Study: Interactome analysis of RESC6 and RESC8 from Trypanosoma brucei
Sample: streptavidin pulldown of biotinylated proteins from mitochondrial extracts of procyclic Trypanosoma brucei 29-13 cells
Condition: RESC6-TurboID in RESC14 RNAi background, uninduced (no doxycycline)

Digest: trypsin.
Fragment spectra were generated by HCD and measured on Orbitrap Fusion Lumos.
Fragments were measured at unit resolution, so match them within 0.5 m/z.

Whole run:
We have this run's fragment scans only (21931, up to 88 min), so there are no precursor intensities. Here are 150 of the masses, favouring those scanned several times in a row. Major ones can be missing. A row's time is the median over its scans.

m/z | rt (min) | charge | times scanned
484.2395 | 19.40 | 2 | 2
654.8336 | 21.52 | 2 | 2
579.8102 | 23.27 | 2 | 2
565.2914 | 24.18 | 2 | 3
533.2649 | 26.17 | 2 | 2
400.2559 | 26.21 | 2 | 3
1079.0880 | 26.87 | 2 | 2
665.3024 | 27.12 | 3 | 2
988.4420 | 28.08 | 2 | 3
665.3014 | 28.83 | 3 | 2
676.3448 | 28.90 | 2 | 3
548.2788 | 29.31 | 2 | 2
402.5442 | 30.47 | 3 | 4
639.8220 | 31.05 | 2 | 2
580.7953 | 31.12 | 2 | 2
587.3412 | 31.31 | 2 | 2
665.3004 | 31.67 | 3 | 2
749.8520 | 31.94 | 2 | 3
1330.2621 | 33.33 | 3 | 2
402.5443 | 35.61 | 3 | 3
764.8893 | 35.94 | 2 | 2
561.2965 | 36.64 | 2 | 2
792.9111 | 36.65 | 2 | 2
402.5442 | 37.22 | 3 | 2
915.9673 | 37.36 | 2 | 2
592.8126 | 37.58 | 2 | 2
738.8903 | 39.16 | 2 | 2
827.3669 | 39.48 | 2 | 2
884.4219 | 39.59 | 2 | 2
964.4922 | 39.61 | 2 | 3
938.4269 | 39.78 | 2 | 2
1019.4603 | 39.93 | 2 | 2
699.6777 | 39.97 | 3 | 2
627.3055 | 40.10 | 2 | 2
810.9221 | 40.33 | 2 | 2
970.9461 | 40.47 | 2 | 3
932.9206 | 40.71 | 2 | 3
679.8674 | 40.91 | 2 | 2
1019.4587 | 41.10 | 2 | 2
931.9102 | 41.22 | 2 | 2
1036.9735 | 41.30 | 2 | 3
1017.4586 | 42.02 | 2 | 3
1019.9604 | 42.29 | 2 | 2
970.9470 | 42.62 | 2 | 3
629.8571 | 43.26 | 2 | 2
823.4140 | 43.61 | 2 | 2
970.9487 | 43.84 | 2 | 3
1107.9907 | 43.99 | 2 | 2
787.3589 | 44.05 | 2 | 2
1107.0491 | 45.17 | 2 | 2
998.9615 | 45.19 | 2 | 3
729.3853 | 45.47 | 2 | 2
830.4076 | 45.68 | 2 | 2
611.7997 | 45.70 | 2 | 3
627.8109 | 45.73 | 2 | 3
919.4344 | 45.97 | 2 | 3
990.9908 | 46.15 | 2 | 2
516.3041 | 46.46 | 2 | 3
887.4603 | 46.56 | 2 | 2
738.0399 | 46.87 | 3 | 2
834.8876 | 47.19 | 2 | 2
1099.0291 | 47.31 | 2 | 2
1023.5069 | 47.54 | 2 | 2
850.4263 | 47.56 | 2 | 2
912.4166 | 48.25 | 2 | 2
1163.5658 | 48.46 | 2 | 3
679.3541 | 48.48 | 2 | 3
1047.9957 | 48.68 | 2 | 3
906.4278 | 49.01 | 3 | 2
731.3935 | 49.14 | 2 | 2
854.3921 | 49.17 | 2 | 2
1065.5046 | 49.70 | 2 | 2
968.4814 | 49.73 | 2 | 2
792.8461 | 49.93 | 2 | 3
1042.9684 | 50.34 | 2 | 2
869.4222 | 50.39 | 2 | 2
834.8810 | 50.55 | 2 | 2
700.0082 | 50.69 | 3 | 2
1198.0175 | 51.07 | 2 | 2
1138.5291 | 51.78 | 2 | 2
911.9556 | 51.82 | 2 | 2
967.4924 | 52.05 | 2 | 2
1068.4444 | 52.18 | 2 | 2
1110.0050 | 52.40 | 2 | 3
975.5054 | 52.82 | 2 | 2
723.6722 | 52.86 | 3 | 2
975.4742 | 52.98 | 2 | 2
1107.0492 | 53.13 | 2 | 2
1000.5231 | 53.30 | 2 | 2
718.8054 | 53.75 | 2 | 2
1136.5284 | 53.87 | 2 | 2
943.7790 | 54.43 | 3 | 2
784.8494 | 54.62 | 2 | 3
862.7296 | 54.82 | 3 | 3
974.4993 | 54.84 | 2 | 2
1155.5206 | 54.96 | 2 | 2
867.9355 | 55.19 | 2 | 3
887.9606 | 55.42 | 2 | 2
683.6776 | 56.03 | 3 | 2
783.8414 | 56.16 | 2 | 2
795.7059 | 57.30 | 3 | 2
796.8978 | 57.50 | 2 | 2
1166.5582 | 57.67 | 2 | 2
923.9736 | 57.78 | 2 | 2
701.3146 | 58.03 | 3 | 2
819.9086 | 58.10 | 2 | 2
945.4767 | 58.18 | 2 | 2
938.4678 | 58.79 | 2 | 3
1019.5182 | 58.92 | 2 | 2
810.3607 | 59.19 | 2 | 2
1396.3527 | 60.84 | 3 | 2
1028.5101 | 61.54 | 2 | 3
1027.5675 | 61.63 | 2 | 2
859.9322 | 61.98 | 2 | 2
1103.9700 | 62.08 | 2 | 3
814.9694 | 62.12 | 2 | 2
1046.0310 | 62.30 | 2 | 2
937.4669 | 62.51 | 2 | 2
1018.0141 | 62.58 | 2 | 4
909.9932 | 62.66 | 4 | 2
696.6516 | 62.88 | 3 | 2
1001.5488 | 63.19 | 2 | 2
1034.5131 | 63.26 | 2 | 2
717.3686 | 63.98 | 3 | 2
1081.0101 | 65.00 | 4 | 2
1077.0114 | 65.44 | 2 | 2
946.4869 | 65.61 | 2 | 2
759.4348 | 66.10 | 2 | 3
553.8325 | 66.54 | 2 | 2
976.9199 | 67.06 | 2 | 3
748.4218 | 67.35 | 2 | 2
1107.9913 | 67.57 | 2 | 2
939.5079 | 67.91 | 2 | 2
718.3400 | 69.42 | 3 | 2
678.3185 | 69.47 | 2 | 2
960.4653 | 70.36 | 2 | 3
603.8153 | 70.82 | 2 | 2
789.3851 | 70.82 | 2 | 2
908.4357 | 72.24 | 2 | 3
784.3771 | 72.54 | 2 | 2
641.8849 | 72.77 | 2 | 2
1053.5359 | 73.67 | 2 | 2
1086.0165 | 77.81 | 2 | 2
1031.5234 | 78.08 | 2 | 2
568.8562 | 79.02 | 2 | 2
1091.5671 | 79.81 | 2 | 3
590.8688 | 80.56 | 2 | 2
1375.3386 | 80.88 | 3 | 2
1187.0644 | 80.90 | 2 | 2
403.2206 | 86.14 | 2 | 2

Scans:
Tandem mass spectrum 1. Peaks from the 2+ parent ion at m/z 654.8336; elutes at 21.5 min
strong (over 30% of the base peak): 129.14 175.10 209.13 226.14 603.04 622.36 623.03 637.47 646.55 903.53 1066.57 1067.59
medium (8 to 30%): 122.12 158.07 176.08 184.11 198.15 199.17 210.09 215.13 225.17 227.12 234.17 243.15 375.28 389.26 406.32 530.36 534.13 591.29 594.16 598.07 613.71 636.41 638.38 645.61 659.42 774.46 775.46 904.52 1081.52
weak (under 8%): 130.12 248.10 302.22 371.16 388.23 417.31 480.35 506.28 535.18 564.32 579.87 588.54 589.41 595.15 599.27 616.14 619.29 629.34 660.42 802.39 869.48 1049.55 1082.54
Peak identities: y1 +R at 175.10, y3 +NK at 417.31, y4 +I at 530.36, y5 +E at 659.42, y6 +D at 774.46, y7 +E at 903.53, y8 +Y at 1066.57, y8++ at 534.13, y9++ +K at 598.07, b2 +NK at 243.15, b3 +Y at 406.32, y1-NH3 at 158.07, y8-NH3 at 1049.55, b2-H2O at 225.17, b2-NH3 at 226.14, b3-H2O at 388.23, b3-NH3 at 389.26, a2 at 215.13, y5 M+1 at 660.42, y6 M+1 at 775.46, y7 M+1 at 904.52, y8 M+1 at 1067.59
Assignment: NKYEDEINKR (high)

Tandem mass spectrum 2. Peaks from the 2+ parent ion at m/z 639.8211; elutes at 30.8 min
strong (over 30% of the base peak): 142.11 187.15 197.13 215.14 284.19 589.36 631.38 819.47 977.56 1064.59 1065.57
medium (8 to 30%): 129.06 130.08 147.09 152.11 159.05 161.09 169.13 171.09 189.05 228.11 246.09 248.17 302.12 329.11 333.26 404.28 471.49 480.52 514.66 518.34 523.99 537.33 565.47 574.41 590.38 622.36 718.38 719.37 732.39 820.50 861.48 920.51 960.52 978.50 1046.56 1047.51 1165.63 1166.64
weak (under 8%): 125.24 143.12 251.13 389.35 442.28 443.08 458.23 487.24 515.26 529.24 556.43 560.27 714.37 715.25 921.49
Peak identities: y1 +K at 147.09, y2 +W at 333.26, y3 +A at 404.28, y4 +N at 518.34, y5 +A at 589.36, y6 +E at 718.38, y7 +T at 819.47, y8 +T at 920.51, y9 +G at 977.56, y10 +S at 1064.59, y11 +T at 1165.63, b2 +LT at 215.14, b3 +S at 302.12, y1-NH3 at 130.08, y9-NH3 at 960.52, y10-H2O at 1046.56, y10-NH3 at 1047.51, y10-H2O++ at 523.99, b2-H2O at 197.13, b3-H2O at 284.19, b5-H2O at 442.28, a2 at 187.15, W immonium at 159.05, y5 M+1 at 590.38, y6 M+1 at 719.37, y7 M+1 at 820.50, y8 M+1 at 921.49, y9 M+1 at 978.50, y10 M+1 at 1065.57, y11 M+1 at 1166.64
Assignment: LTSGTTEANAWK (high)

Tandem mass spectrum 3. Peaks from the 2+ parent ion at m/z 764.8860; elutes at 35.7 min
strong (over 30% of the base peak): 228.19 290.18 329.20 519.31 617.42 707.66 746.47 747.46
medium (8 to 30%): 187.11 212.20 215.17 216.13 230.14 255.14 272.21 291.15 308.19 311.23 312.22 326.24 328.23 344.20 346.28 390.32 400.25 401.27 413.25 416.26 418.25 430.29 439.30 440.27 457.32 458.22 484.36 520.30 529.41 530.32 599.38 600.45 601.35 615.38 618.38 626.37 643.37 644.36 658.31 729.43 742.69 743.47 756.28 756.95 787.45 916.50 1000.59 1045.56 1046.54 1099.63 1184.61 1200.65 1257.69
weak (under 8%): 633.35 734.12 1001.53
Peak identities: y2 +PR at 272.21, y3 +G at 329.20, y4 +T at 430.29, y5 +V at 529.41, y7 +EE at 787.45, y8 +E at 916.50, y9 +E at 1045.56, y12++ +VLR at 707.66, b2 +DV at 215.17, b3 +L at 328.23, b4 +R at 484.36, b8 at 1000.59, b9 +V at 1099.63, b10 +T at 1200.65, b11 +G at 1257.69, y3-NH3 at 312.22, y4-NH3 at 413.25, y10-NH3 at 1184.61, a2 at 187.11, y3-H2O or b3-NH3 at 311.23, y6 or y11++ at 658.31, b8 M+1 at 1001.53, y9 M+1 at 1046.54
Assignment: DVLREEEEVTGPR (high)

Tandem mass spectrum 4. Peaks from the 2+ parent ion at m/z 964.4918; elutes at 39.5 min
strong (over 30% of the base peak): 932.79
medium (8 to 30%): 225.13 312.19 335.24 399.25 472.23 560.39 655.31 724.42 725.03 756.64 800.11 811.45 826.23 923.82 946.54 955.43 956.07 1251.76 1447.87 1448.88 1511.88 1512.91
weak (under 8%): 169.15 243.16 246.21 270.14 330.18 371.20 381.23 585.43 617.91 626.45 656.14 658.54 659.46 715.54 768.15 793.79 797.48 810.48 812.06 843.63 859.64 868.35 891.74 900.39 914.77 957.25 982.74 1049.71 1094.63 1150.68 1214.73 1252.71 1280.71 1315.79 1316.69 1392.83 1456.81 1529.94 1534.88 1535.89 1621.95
Peak identities: y3 +GMK at 335.24, y4 +H at 472.23, y7 +PQL at 810.48, y10 +TM(ox)R at 1214.73, y11++ +T at 658.54, y13 +PV at 1511.88, y13++ at 756.64, y14++ +S at 800.11, y15++ +S at 843.63, b2 +(ac)-SL at 243.16, b3 +S at 330.18, b13 at 1456.81, b15++ +HG at 826.23, b2-H2O at 225.13, b3-H2O at 312.19, b4-H2O at 399.25, b8-H2O at 797.48, p-H2O++ at 955.43, y13 M+1 at 1512.91
Assignment: (ac)-SLSSPVTTM(ox)RPQLHGMK (high)

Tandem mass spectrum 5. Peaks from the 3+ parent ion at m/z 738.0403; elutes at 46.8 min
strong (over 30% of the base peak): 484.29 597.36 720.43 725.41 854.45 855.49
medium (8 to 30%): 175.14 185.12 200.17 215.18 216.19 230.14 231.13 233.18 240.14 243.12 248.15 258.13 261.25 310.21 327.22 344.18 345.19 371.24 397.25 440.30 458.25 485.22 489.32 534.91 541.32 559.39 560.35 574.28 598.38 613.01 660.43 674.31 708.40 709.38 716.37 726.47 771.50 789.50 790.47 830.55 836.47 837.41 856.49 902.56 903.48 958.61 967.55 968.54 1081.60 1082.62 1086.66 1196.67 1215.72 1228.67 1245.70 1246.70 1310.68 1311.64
Peak identities: y2 +YK at 310.21, y3 +S at 397.25, y4 +S at 484.29, y5 +I at 597.36, y6 +Q at 725.41, y7 +E at 854.45, y8 +I at 967.55, y9 +N at 1081.60, y11 +DN at 1310.68, b2 +SK at 216.19, b4 +EL at 458.25, b5 +T at 559.39, b6 +T at 660.43, b7 +E at 789.50, b8 +I at 902.56, b11 +DNN at 1245.70, y6-NH3 at 708.40, y7-H2O at 836.47, b3-H2O at 327.22, b4-H2O at 440.30, b7-H2O at 771.50, y9++ or b5-H2O at 541.32, y4 M+1 at 485.22, y6-NH3 M+1 at 709.38, y6 M+1 at 726.47, b7 M+1 at 790.47, y7 M+1 at 855.49, b8 M+1 at 903.48, y8 M+1 at 968.54, y9 M+1 at 1082.62, b11 M+1 at 1246.70
Assignment: SKELTTEIDNNIEQISSYK (high)

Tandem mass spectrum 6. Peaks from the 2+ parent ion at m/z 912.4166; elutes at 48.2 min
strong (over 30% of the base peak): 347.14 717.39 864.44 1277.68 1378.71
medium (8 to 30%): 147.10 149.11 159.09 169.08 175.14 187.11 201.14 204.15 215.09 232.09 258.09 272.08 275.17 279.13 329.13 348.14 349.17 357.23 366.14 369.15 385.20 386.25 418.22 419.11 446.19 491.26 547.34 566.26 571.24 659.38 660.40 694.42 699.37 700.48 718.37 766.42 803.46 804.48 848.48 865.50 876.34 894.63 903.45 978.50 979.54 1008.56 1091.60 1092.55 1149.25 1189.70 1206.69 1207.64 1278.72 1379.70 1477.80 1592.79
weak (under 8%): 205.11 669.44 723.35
Peak identities: y1 +K at 147.10, y2 +Q at 275.17, y4 +SE at 491.26, y6 +PE at 717.39, y7 +F at 864.44, y8 +N at 978.50, y9 +L at 1091.60, y10 +D at 1206.69, y11 +A at 1277.68, y12 +T at 1378.71, y13 +V at 1477.80, y14 +D at 1592.79, b2 +C(cam)A at 232.09, b3 +D at 347.14, b4 +V at 446.19, b5 +T at 547.34, y2-NH3 at 258.09, y6-H2O at 699.37, b3-H2O at 329.13, a2 at 204.15, a4 at 418.22, p-H2O++ at 903.45, y6 M+1 at 718.37, y7 M+1 at 865.50, y8 M+1 at 979.54, y9 M+1 at 1092.55, y10 M+1 at 1207.64, y11 M+1 at 1278.72, y12 M+1 at 1379.70
Assignment: C(cam)ADVTADLNFPESEQK (high)

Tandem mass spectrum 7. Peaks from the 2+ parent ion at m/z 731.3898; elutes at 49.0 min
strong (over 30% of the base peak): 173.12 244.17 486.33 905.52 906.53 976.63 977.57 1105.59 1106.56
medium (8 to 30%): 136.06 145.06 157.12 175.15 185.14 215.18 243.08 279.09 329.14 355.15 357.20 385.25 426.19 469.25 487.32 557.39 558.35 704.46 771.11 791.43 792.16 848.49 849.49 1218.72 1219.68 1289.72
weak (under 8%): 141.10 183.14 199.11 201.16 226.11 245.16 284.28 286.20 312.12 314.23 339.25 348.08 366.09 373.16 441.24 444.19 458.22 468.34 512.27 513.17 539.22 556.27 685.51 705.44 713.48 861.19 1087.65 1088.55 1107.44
Peak identities: y1 +R at 175.15, y6 at 704.46, y7 +S at 791.43, y8 +G at 848.49, y9 +G at 905.52, y10 +A at 976.63, y11 +E at 1105.59, y12 +L at 1218.72, y13 +A at 1289.72, b2 +TA at 173.12, b3 +A at 244.17, b4 +L at 357.20, y1-H2O at 157.12, y11-H2O at 1087.65, b3-H2O at 226.11, b4-H2O at 339.25, a2 at 145.06, a5 at 458.22, y4-NH3 or b5-NH3 at 469.25, y4 or b5 at 486.33, y5 or b6 at 557.39, y6 M+1 at 705.44, y8 M+1 at 849.49, y9 M+1 at 906.53, y10 M+1 at 977.57, y11 M+1 at 1106.56, y12 M+1 at 1219.68
Assignment: TAALEAGGSFAPLTR (high)

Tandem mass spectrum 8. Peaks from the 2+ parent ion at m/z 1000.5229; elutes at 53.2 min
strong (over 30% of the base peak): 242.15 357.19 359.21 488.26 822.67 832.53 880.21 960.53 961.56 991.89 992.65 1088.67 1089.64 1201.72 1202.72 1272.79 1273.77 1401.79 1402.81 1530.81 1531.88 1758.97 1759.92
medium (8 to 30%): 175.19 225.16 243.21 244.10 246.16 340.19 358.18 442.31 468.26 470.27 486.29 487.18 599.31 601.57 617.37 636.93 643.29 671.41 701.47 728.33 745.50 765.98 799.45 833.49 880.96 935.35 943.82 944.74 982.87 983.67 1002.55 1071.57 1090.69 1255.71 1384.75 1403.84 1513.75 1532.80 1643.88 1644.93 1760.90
Peak identities: y1 +R at 175.19, y2 +A at 246.16, y3 +L at 359.21, y4 +E at 488.26, y5 +E at 617.37, y6 +K at 745.50, y7 +S at 832.53, y8 +Q at 960.53, y9 +Q at 1088.67, y10 +L at 1201.72, y10++ at 601.57, y11 +A at 1272.79, y11++ at 636.93, y12 +E at 1401.79, y12++ at 701.47, y13 +E at 1530.81, y13++ at 765.98, y14 +L at 1643.88, y14++ at 822.67, y15 +D at 1758.97, y15++ at 880.21, b2 +LQ at 242.15, b3 +D at 357.19, b4 +L at 470.27, b5 +E at 599.31, b6 +E at 728.33, b7 +A at 799.45, b11 at 1255.71, y9-NH3 at 1071.57, y12-NH3 at 1384.75, y13-NH3 at 1513.75, b2-NH3 at 225.16, b3-NH3 at 340.19, a4 at 442.31, p-H2O++ at 991.89, b3 M+1 at 358.18, y7 M+1 at 833.49, y8 M+1 at 961.56, y9 M+1 at 1089.64, y10 M+1 at 1202.72, y11 M+1 at 1273.77, y12 M+1 at 1402.81, y13 M+1 at 1531.88, y14 M+1 at 1644.93, y15 M+1 at 1759.92
Assignment: LQDLEEALQQSKEELAR (high)

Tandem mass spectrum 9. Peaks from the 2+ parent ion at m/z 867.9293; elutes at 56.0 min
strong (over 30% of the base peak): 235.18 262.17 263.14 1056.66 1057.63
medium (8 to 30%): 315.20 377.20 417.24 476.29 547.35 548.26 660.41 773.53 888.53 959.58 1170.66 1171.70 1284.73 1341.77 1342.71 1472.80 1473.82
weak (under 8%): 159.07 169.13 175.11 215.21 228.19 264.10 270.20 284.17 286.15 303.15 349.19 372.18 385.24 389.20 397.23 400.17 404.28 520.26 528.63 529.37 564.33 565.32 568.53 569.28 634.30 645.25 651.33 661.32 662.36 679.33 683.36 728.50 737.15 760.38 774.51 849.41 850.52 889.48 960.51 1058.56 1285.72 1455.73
Peak identities: y1 +R at 175.11, y2 +S at 262.17, y3 +D at 377.20, y4 +V at 476.29, y5 +A at 547.35, y6 +L at 660.41, y7 +L at 773.53, y8 +D at 888.53, y9 +A at 959.58, y10 +P at 1056.66, y11 +N at 1170.66, y12 +N at 1284.73, y13 +G at 1341.77, y14 +M at 1472.80, y14++ at 737.15, b5 at 565.32, b6 +N at 679.33, y5-H2O at 529.37, b6-NH3 at 662.36, a2 at 235.18, a6 at 651.33, y7 M+1 at 774.51, y8 M+1 at 889.48, y9 M+1 at 960.51, y10 M+1 at 1057.63, y11 M+1 at 1171.70, y12 M+1 at 1285.72, y13 M+1 at 1342.71
Assignment: YVMGNNPADLLAVDSR (high)

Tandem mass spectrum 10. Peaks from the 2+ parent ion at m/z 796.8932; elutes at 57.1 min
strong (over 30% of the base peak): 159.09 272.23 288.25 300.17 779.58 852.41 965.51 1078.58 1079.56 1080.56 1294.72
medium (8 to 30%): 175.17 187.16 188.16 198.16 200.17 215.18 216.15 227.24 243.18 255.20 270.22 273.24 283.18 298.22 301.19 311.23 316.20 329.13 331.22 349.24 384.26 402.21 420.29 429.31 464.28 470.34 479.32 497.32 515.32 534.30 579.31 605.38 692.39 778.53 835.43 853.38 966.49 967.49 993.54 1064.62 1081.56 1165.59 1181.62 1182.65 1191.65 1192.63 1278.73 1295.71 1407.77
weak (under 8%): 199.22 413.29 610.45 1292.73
Peak identities: y1 +R at 175.17, y3 +C(cam)E at 464.28, y4 +D at 579.31, y5 +I at 692.39, y6 +C(cam) at 852.41, y7 +L at 965.51, y8 +L at 1078.58, y9 +L at 1191.65, y10 +T at 1292.73, b2 +SV at 187.16, b3 +N at 301.19, b4 +T at 402.21, b5 +L at 515.32, b3-H2O at 283.18, b4-H2O at 384.26, b5-H2O at 497.32, b6-H2O at 610.45, a2 at 159.09, y6 M+1 at 853.38, y7 M+1 at 966.49, y8 M+1 at 1079.56, y9 M+1 at 1192.63
Assignment: SVNTLLLC(cam)IDC(cam)ER (high)

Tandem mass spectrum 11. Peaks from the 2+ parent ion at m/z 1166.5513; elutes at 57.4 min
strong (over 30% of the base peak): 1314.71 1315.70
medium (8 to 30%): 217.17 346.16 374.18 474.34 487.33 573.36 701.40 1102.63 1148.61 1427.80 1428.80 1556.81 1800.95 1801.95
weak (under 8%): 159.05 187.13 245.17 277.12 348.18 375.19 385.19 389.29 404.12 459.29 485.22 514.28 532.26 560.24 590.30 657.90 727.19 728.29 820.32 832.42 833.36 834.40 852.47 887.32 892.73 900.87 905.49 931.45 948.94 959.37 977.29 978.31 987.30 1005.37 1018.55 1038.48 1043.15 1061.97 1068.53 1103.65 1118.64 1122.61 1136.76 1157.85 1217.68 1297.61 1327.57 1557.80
Peak identities: y4 at 474.34, y5 +V at 573.36, y6 +Q at 701.40, y7 +M at 832.42, y8 +V at 931.45, y10 +GN at 1102.63, y11 +D at 1217.68, y12 +P at 1314.71, y12++ at 657.90, y13 +L at 1427.80, y14 +E at 1556.81, y15++ +F at 852.47, y16 +P at 1800.95, b2 +SV at 187.13, b5 +SEE at 532.26, b8 +PFE at 905.49, b9 +L at 1018.55, y12-NH3 at 1297.61, b4-H2O at 385.19, b5-H2O at 514.28, b8-H2O at 887.32, a2 at 159.05, y10 M+1 at 1103.65, y12 M+1 at 1315.70, y13 M+1 at 1428.80, y14 M+1 at 1557.80, y16 M+1 at 1801.95
Assignment: SVSEEPFELPDGNVMQVGNQR (high)

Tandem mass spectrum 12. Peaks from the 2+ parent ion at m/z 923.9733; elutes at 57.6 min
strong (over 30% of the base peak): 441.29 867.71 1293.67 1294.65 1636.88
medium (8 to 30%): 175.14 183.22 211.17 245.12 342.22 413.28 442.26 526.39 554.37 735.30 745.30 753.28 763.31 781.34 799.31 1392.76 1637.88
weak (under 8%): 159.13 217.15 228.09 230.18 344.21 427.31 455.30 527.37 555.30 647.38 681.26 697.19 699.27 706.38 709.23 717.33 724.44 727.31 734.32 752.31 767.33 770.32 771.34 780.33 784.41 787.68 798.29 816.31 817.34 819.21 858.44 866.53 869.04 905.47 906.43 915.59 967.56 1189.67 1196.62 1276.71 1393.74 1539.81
Peak identities: y1 +R at 175.14, y6 at 767.33, y7 +V at 866.53, y8 +T at 967.56, y10 +TQ at 1196.62, y11 +P at 1293.67, y11++ at 647.38, y12 +V at 1392.76, y13++ +F at 770.32, y14 +P at 1636.88, y15++ +P at 867.71, b2 +IP at 211.17, b4 +PF at 455.30, b5 +V at 554.37, y11-NH3 at 1276.71, y15-H2O++ at 858.44, b7-H2O at 734.32, a2 at 183.22, a4 at 427.31, a5 at 526.39, a7 at 724.44, b5 M+1 at 555.30, y11 M+1 at 1294.65, y12 M+1 at 1393.74, y14 M+1 at 1637.88
Assignment: IPPFVPTQTVFNSEDR (high)

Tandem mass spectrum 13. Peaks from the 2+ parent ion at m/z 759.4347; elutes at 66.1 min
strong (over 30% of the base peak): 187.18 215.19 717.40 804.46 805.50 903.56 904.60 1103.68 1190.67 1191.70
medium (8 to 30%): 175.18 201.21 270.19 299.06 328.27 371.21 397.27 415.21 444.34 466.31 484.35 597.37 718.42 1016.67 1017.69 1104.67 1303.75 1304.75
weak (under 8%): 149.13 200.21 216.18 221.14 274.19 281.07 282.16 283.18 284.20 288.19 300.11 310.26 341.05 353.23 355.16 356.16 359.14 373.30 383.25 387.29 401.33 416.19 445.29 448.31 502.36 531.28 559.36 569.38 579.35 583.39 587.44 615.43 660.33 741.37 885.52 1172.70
Peak identities: y1 +R at 175.18, y2 +V at 274.19, y3 +V at 373.30, y4 +A at 444.34, y5 +D at 559.36, y6 +T at 660.33, y7 +G at 717.40, y8 +S at 804.46, y9 +V at 903.56, y10 +L at 1016.67, y11 +S at 1103.68, y12 +S at 1190.67, y13 +L at 1303.75, b2 +TL at 215.19, b3 +L at 328.27, b4 +S at 415.21, b5 +S at 502.36, b6 +L at 615.43, y9-H2O at 885.52, y12-H2O at 1172.70, b3-H2O at 310.26, b4-H2O at 397.27, b5-H2O at 484.35, b6-H2O at 597.37, a2 at 187.18, a4 at 387.29, a6 at 587.44, y4 M+1 at 445.29, y7 M+1 at 718.42, y8 M+1 at 805.50, y9 M+1 at 904.60, y10 M+1 at 1017.69, y11 M+1 at 1104.67, y12 M+1 at 1191.70, y13 M+1 at 1304.75
Assignment: TLLSSLVSGTDAVVR (high)

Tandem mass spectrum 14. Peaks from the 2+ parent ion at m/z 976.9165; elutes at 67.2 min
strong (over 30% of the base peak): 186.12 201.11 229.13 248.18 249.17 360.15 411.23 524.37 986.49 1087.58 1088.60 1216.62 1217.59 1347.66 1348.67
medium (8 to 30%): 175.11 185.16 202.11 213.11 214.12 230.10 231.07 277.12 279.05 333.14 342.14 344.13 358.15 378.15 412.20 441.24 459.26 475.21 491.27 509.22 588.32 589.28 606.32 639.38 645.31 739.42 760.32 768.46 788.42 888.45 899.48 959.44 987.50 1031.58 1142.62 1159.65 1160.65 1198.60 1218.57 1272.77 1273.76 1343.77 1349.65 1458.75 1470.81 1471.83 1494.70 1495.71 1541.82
Peak identities: y2 +TK at 248.18, y3 +Y at 411.23, y4 +L at 524.37, y5 +D at 639.38, y6 +E at 768.46, y7 +M at 899.48, y8 +S at 986.49, y9 +T at 1087.58, y10 +E at 1216.62, y11 +M at 1347.66, y12 +M(ox) at 1494.70, b2 +DI at 229.13, b3 +E at 358.15, b4 +T at 459.26, b5 +M(ox) at 606.32, y10-H2O at 1198.60, b4-H2O at 441.24, b5-H2O at 588.32, a2 at 201.11, y3 M+1 at 412.20, y8 M+1 at 987.50, y9 M+1 at 1088.60, y10 M+1 at 1217.59, y11 M+1 at 1348.67, y12 M+1 at 1495.71
Assignment: DIETM(ox)METSMEDLYTK (high)

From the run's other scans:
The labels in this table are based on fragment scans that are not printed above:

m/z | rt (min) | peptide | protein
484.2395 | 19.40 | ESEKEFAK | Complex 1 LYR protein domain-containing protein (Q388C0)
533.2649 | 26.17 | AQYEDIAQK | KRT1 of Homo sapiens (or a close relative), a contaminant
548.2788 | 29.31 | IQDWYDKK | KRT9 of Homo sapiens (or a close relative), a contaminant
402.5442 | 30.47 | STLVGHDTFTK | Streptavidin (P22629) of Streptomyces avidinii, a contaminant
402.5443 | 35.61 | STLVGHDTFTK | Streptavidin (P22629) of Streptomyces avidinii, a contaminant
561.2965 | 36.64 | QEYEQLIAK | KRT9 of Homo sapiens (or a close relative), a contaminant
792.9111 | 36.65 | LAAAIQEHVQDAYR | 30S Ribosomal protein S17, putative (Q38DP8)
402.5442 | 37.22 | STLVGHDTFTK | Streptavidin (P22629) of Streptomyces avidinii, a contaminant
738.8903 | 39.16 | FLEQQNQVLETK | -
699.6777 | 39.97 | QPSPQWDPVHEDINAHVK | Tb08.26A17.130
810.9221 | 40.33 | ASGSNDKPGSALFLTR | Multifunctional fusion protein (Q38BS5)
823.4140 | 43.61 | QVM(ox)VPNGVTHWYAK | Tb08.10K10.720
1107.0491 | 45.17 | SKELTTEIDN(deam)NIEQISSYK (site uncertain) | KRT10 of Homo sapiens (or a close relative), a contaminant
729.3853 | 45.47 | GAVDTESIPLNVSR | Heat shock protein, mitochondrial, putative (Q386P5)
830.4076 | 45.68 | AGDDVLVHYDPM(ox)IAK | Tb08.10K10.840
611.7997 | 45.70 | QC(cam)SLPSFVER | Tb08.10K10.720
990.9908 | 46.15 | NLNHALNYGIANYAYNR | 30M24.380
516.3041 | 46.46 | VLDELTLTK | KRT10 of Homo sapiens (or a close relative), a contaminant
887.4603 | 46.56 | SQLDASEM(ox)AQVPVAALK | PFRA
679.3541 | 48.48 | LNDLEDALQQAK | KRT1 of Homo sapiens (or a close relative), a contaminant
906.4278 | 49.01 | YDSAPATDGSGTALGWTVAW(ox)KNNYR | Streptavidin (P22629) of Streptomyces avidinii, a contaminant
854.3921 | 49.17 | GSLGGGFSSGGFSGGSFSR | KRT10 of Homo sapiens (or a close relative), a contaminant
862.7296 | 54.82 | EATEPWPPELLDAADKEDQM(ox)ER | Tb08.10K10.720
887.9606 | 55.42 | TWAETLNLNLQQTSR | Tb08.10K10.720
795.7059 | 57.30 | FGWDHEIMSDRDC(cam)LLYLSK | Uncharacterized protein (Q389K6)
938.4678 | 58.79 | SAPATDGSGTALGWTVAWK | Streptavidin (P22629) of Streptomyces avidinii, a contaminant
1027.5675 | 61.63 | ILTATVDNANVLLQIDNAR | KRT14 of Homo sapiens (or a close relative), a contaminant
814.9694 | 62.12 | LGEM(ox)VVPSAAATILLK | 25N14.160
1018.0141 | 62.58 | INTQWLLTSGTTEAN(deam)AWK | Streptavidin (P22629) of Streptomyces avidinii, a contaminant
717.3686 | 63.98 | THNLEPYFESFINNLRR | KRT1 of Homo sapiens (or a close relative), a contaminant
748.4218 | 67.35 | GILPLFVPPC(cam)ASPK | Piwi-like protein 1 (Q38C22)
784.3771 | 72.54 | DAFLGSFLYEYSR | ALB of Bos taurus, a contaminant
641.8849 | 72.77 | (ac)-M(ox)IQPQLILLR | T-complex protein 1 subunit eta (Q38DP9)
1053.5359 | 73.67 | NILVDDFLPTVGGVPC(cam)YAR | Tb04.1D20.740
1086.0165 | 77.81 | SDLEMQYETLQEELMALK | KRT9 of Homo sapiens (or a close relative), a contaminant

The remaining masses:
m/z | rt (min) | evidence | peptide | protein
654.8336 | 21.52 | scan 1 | NKYEDEINKR | KRT1 of Homo sapiens (or a close relative), a contaminant
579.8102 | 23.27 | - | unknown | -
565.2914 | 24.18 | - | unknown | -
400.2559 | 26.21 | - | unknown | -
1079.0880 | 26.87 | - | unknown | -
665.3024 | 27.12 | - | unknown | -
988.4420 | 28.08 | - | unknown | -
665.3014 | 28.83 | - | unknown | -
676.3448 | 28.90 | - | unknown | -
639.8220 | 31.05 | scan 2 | LTSGTTEANAWK | Streptavidin (P22629) of Streptomyces avidinii, a contaminant
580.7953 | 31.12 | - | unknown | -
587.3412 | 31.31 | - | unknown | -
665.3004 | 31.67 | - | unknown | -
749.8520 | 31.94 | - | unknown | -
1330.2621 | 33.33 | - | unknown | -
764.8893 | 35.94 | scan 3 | DVLREEEEVTGPR | Microtubule-associated protein 2 (Q4FKN8)
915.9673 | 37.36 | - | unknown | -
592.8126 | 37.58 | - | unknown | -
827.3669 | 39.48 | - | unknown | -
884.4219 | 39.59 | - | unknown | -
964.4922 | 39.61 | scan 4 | (ac)-SLSSPVTTM(ox)RPQLHGMK | Tb08.10K10.720
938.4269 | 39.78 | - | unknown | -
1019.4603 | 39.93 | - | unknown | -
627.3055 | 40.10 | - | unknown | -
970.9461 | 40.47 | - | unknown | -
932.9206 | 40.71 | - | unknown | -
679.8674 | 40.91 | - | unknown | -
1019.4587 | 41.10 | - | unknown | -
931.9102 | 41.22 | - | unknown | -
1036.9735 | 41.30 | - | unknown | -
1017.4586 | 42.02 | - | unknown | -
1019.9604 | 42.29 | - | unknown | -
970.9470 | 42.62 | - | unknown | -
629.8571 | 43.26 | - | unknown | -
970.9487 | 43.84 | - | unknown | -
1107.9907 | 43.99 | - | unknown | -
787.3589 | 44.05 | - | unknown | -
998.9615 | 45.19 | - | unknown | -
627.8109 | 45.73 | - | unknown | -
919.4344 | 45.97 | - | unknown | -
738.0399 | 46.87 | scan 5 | SKELTTEIDNNIEQISSYK | KRT10 of Homo sapiens (or a close relative), a contaminant
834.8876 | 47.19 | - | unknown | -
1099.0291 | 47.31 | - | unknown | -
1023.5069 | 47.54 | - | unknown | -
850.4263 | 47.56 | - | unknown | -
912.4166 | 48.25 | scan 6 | C(cam)ADVTADLNFPESEQK | Elongation factor TU, putative (Q388R1)
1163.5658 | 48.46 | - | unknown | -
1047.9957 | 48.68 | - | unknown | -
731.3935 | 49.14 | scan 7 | TAALEAGGSFAPLTR | Tb08.10K10.440
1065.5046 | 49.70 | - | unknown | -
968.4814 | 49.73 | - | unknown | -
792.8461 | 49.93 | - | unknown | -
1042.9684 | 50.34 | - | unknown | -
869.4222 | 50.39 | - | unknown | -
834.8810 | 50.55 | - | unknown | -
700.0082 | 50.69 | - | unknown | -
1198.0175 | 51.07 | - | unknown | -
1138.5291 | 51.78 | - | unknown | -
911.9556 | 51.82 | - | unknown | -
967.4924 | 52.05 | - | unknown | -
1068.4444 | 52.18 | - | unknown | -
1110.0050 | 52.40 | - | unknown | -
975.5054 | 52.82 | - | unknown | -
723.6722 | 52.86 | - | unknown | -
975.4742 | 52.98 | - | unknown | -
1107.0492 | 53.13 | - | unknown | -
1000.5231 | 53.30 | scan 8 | LQDLEEALQQSKEELAR | -
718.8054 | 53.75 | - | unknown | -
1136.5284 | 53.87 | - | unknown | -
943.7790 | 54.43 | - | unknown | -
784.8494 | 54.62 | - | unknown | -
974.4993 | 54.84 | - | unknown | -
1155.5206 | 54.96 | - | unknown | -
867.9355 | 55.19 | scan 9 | YVMGNNPADLLAVDSR | DSG1 of Homo sapiens, a contaminant
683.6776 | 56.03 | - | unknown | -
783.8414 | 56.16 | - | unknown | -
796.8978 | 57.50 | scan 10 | SVNTLLLC(cam)IDC(cam)ER | Tb07.22O10.800
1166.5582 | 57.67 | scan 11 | SVSEEPFELPDGNVMQVGNQR | Actin B (P12433)
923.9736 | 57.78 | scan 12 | IPPFVPTQTVFNSEDR | Uncharacterized protein (Q584C9)
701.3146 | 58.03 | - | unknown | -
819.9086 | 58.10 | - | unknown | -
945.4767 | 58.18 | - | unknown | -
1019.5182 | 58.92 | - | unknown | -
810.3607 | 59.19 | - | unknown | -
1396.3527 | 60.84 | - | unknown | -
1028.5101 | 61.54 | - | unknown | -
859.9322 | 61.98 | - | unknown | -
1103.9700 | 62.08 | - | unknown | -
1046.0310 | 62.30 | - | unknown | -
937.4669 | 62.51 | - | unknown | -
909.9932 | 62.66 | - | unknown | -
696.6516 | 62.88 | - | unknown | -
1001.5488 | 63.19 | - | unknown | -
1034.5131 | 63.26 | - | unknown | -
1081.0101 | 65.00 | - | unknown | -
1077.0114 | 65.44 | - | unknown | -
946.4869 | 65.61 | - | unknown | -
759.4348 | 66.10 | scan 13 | TLLSSLVSGTDAVVR | Uncharacterized protein (Q387C7)
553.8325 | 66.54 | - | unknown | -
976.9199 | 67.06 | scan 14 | DIETM(ox)METSMEDLYTK | Complex 1 LYR protein domain-containing protein (Q388C0)
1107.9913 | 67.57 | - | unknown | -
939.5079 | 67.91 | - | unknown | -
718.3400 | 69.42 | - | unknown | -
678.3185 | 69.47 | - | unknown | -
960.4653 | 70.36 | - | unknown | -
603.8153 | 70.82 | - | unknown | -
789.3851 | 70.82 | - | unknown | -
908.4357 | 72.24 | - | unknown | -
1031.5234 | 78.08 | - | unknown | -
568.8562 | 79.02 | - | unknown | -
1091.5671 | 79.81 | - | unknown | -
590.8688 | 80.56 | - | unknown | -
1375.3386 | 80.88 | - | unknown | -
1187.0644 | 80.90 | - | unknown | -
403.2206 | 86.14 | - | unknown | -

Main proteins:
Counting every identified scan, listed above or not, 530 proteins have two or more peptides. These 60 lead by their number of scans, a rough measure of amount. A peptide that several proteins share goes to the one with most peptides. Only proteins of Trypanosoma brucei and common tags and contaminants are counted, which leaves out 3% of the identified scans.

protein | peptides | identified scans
Streptavidin (P22629, Streptomyces avidinii), a common contaminant | 54 | 627
Acetyl-CoA carboxylase, putative (Tb08.10K10.720, Q57YR7) | 145 | 287
Keratin, type II cytoskeletal 1 (KRT1, P04264, Homo sapiens), a common contaminant | 67 | 223
Keratin, type I cytoskeletal 10 (KRT10, P13645, Homo sapiens), a common contaminant | 53 | 162
Keratin, type I cytoskeletal 9 (KRT9, P35527, Homo sapiens), a common contaminant | 42 | 114
Keratin, type II cytoskeletal 2 epidermal (KRT2, P35908, Homo sapiens), a common contaminant | 59 | 107
Uncharacterized protein (Tb10.26.0630, Q389K6) | 74 | 99
Uncharacterized protein (30M24.380, Q586P5) | 55 | 77
3-methylcrotonyl-CoA carboxylase, putative (Tb08.10K10.840, Q57YQ4) | 34 | 67
Trypsin (P00761, Sus scrofa), a common contaminant | 20 | 65
Uncharacterized protein (Tb11.39.0010, Q386X1) | 45 | 64
RNA-editing substrate-binding complex 6 protein domain-containing protein (Tb05.26K5.120, Q57ZX7) | 36 | 58
Tubulin alpha chain (TB927.1.2340, Q4GYY5) | 27 | 56
Uncharacterized protein (Tb08.5H5.480, Q57UJ2) | 46 | 52
Tubulin beta chain (TB927.1.2330, Q4GYY6) | 21 | 52
Uncharacterized protein (Tb10.389.1160, Q388Z1) | 39 | 48
Keratin, type II cytoskeletal 6A (KRT6A, P02538, Homo sapiens), a common contaminant | 36 | 48
Reiske iron-sulfur protein, mitochondrial (Tb09.211.4700, Q38D40) | 23 | 48
Uncharacterized protein (Tb08.5H5.720, Q57UI2) | 44 | 47
Keratin, type I cytoskeletal 16 (KRT16, P08779, Homo sapiens), a common contaminant | 35 | 46
Complex 1 LYR protein domain-containing protein (Tb10.61.1790, Q388C0) | 33 | 42
Albumin (ALB, P02769, Bos taurus), a common contaminant | 33 | 41
Keratin, type II cytoskeletal 5 (KRT5, P13647, Homo sapiens), a common contaminant | 26 | 40
73 kDa paraflagellar rod protein (PFRC, Q26789) | 33 | 39
Uncharacterized protein (Tb11.47.0024, Q387C7) | 29 | 38
Prokaryotic-type class I peptide chain release factors domain-containing protein (Tb10.70.7440, Q38CG3) | 29 | 37
NAD-specific glutamate dehydrogenase (Tb09.160.4310, Q38EX6) | 28 | 35
Keratin, type I cytoskeletal 14 (KRT14, P02533, Homo sapiens), a common contaminant | 21 | 35
Uncharacterized protein (Tb06.28P18.1040, Q585M2) | 20 | 35
Hornerin (HRNR, Q86YZ3, Homo sapiens), a common contaminant | 24 | 34
69 kDa paraflagellar rod protein (PFRA, P22225) | 24 | 33
REH2 DRSM domain-containing protein (Tb03.26J7.370, Q580M1) | 27 | 32
Paraflagellar rod protein (Tb03.5L5.480, Q580U4) | 29 | 31
Kinteoplast poly(A) polymerase complex 1 subunit (Tb11.01.7510, Q381K1) | 26 | 31
Glyceraldehyde-3-phosphate dehydrogenase, glycosomal (P22512) | 22 | 31
Enoyl-CoA hydratase/isomerase domain-containing protein (Tb11.01.1910, Q383R4) | 26 | 30
Heat shock 70 kDa protein, mitochondrial, putative (Tb06.4F7.750, Q585X3) | 26 | 30
2-oxoglutarate dehydrogenase subunit, putative (Tb11.47.0004, Q387A7) | 25 | 29
Uncharacterized protein (Tb10.70.1620, Q38B62) | 23 | 29
Uncharacterized protein (TB927.1.4230, Q4GYF5) | 18 | 29
NADH dehydrogenase [ubiquinone] 1 alpha subcomplex assembly factor 3 (Tb11.01.1500, Q383V4) | 25 | 28
3-hydroxyacyl-CoA dehydrogenase C-terminal domain-containing protein (Tb10.70.3190, Q38BJ2) | 23 | 27
Uncharacterized protein (Tb07.5F10.840, Q57UM3) | 22 | 27
Filaggrin-2 (FLG2, Q5D862, Homo sapiens), a common contaminant | 21 | 27
Elongation factor 1-alpha 1 (TEF1, P86934) | 18 | 27
Desmoglein-1 (DSG1, Q02413, Homo sapiens), a common contaminant | 18 | 27
Dynein heavy chain, putative (Tb03.27F10.490, Q57WX6) | 26 | 26
Uncharacterized protein (Tb07.27E10.570, Q57ZG1) | 24 | 26
Pyruvate, phosphate dikinase (Tb11.02.4150, Q385E1) | 23 | 26
LysM domain-containing protein (Tb05.45E22.300, Q57Z45) | 23 | 26
Uncharacterized protein (Tb09.160.4750, Q38ET1) | 22 | 26
Uncharacterized protein (Tb10.6k15.1120, Q38A46) | 19 | 26
Uncharacterized protein (25N14.160, Q586K1) | 20 | 25
Uncharacterized protein (Tb08.10K10.250, Q57YT8) | 20 | 25
DUF2779 domain-containing protein (Tb11.02.4660, Q384Y7) | 21 | 24
Chaperonin HSP60, mitochondrial (HSP60, Q37683) | 20 | 24
Dynein heavy chain, putative (Tb11.02.0760, Q386I6) | 23 | 23
Uncharacterized protein (Tb10.70.3940, Q38BP8) | 22 | 23
PROP1-like PPR domain-containing protein (TB927.1.2990, Q4GYS4) | 20 | 23
Bifunctional ligase/repressor BirA (birA, P06709, Escherichia coli), a common contaminant | 12 | 23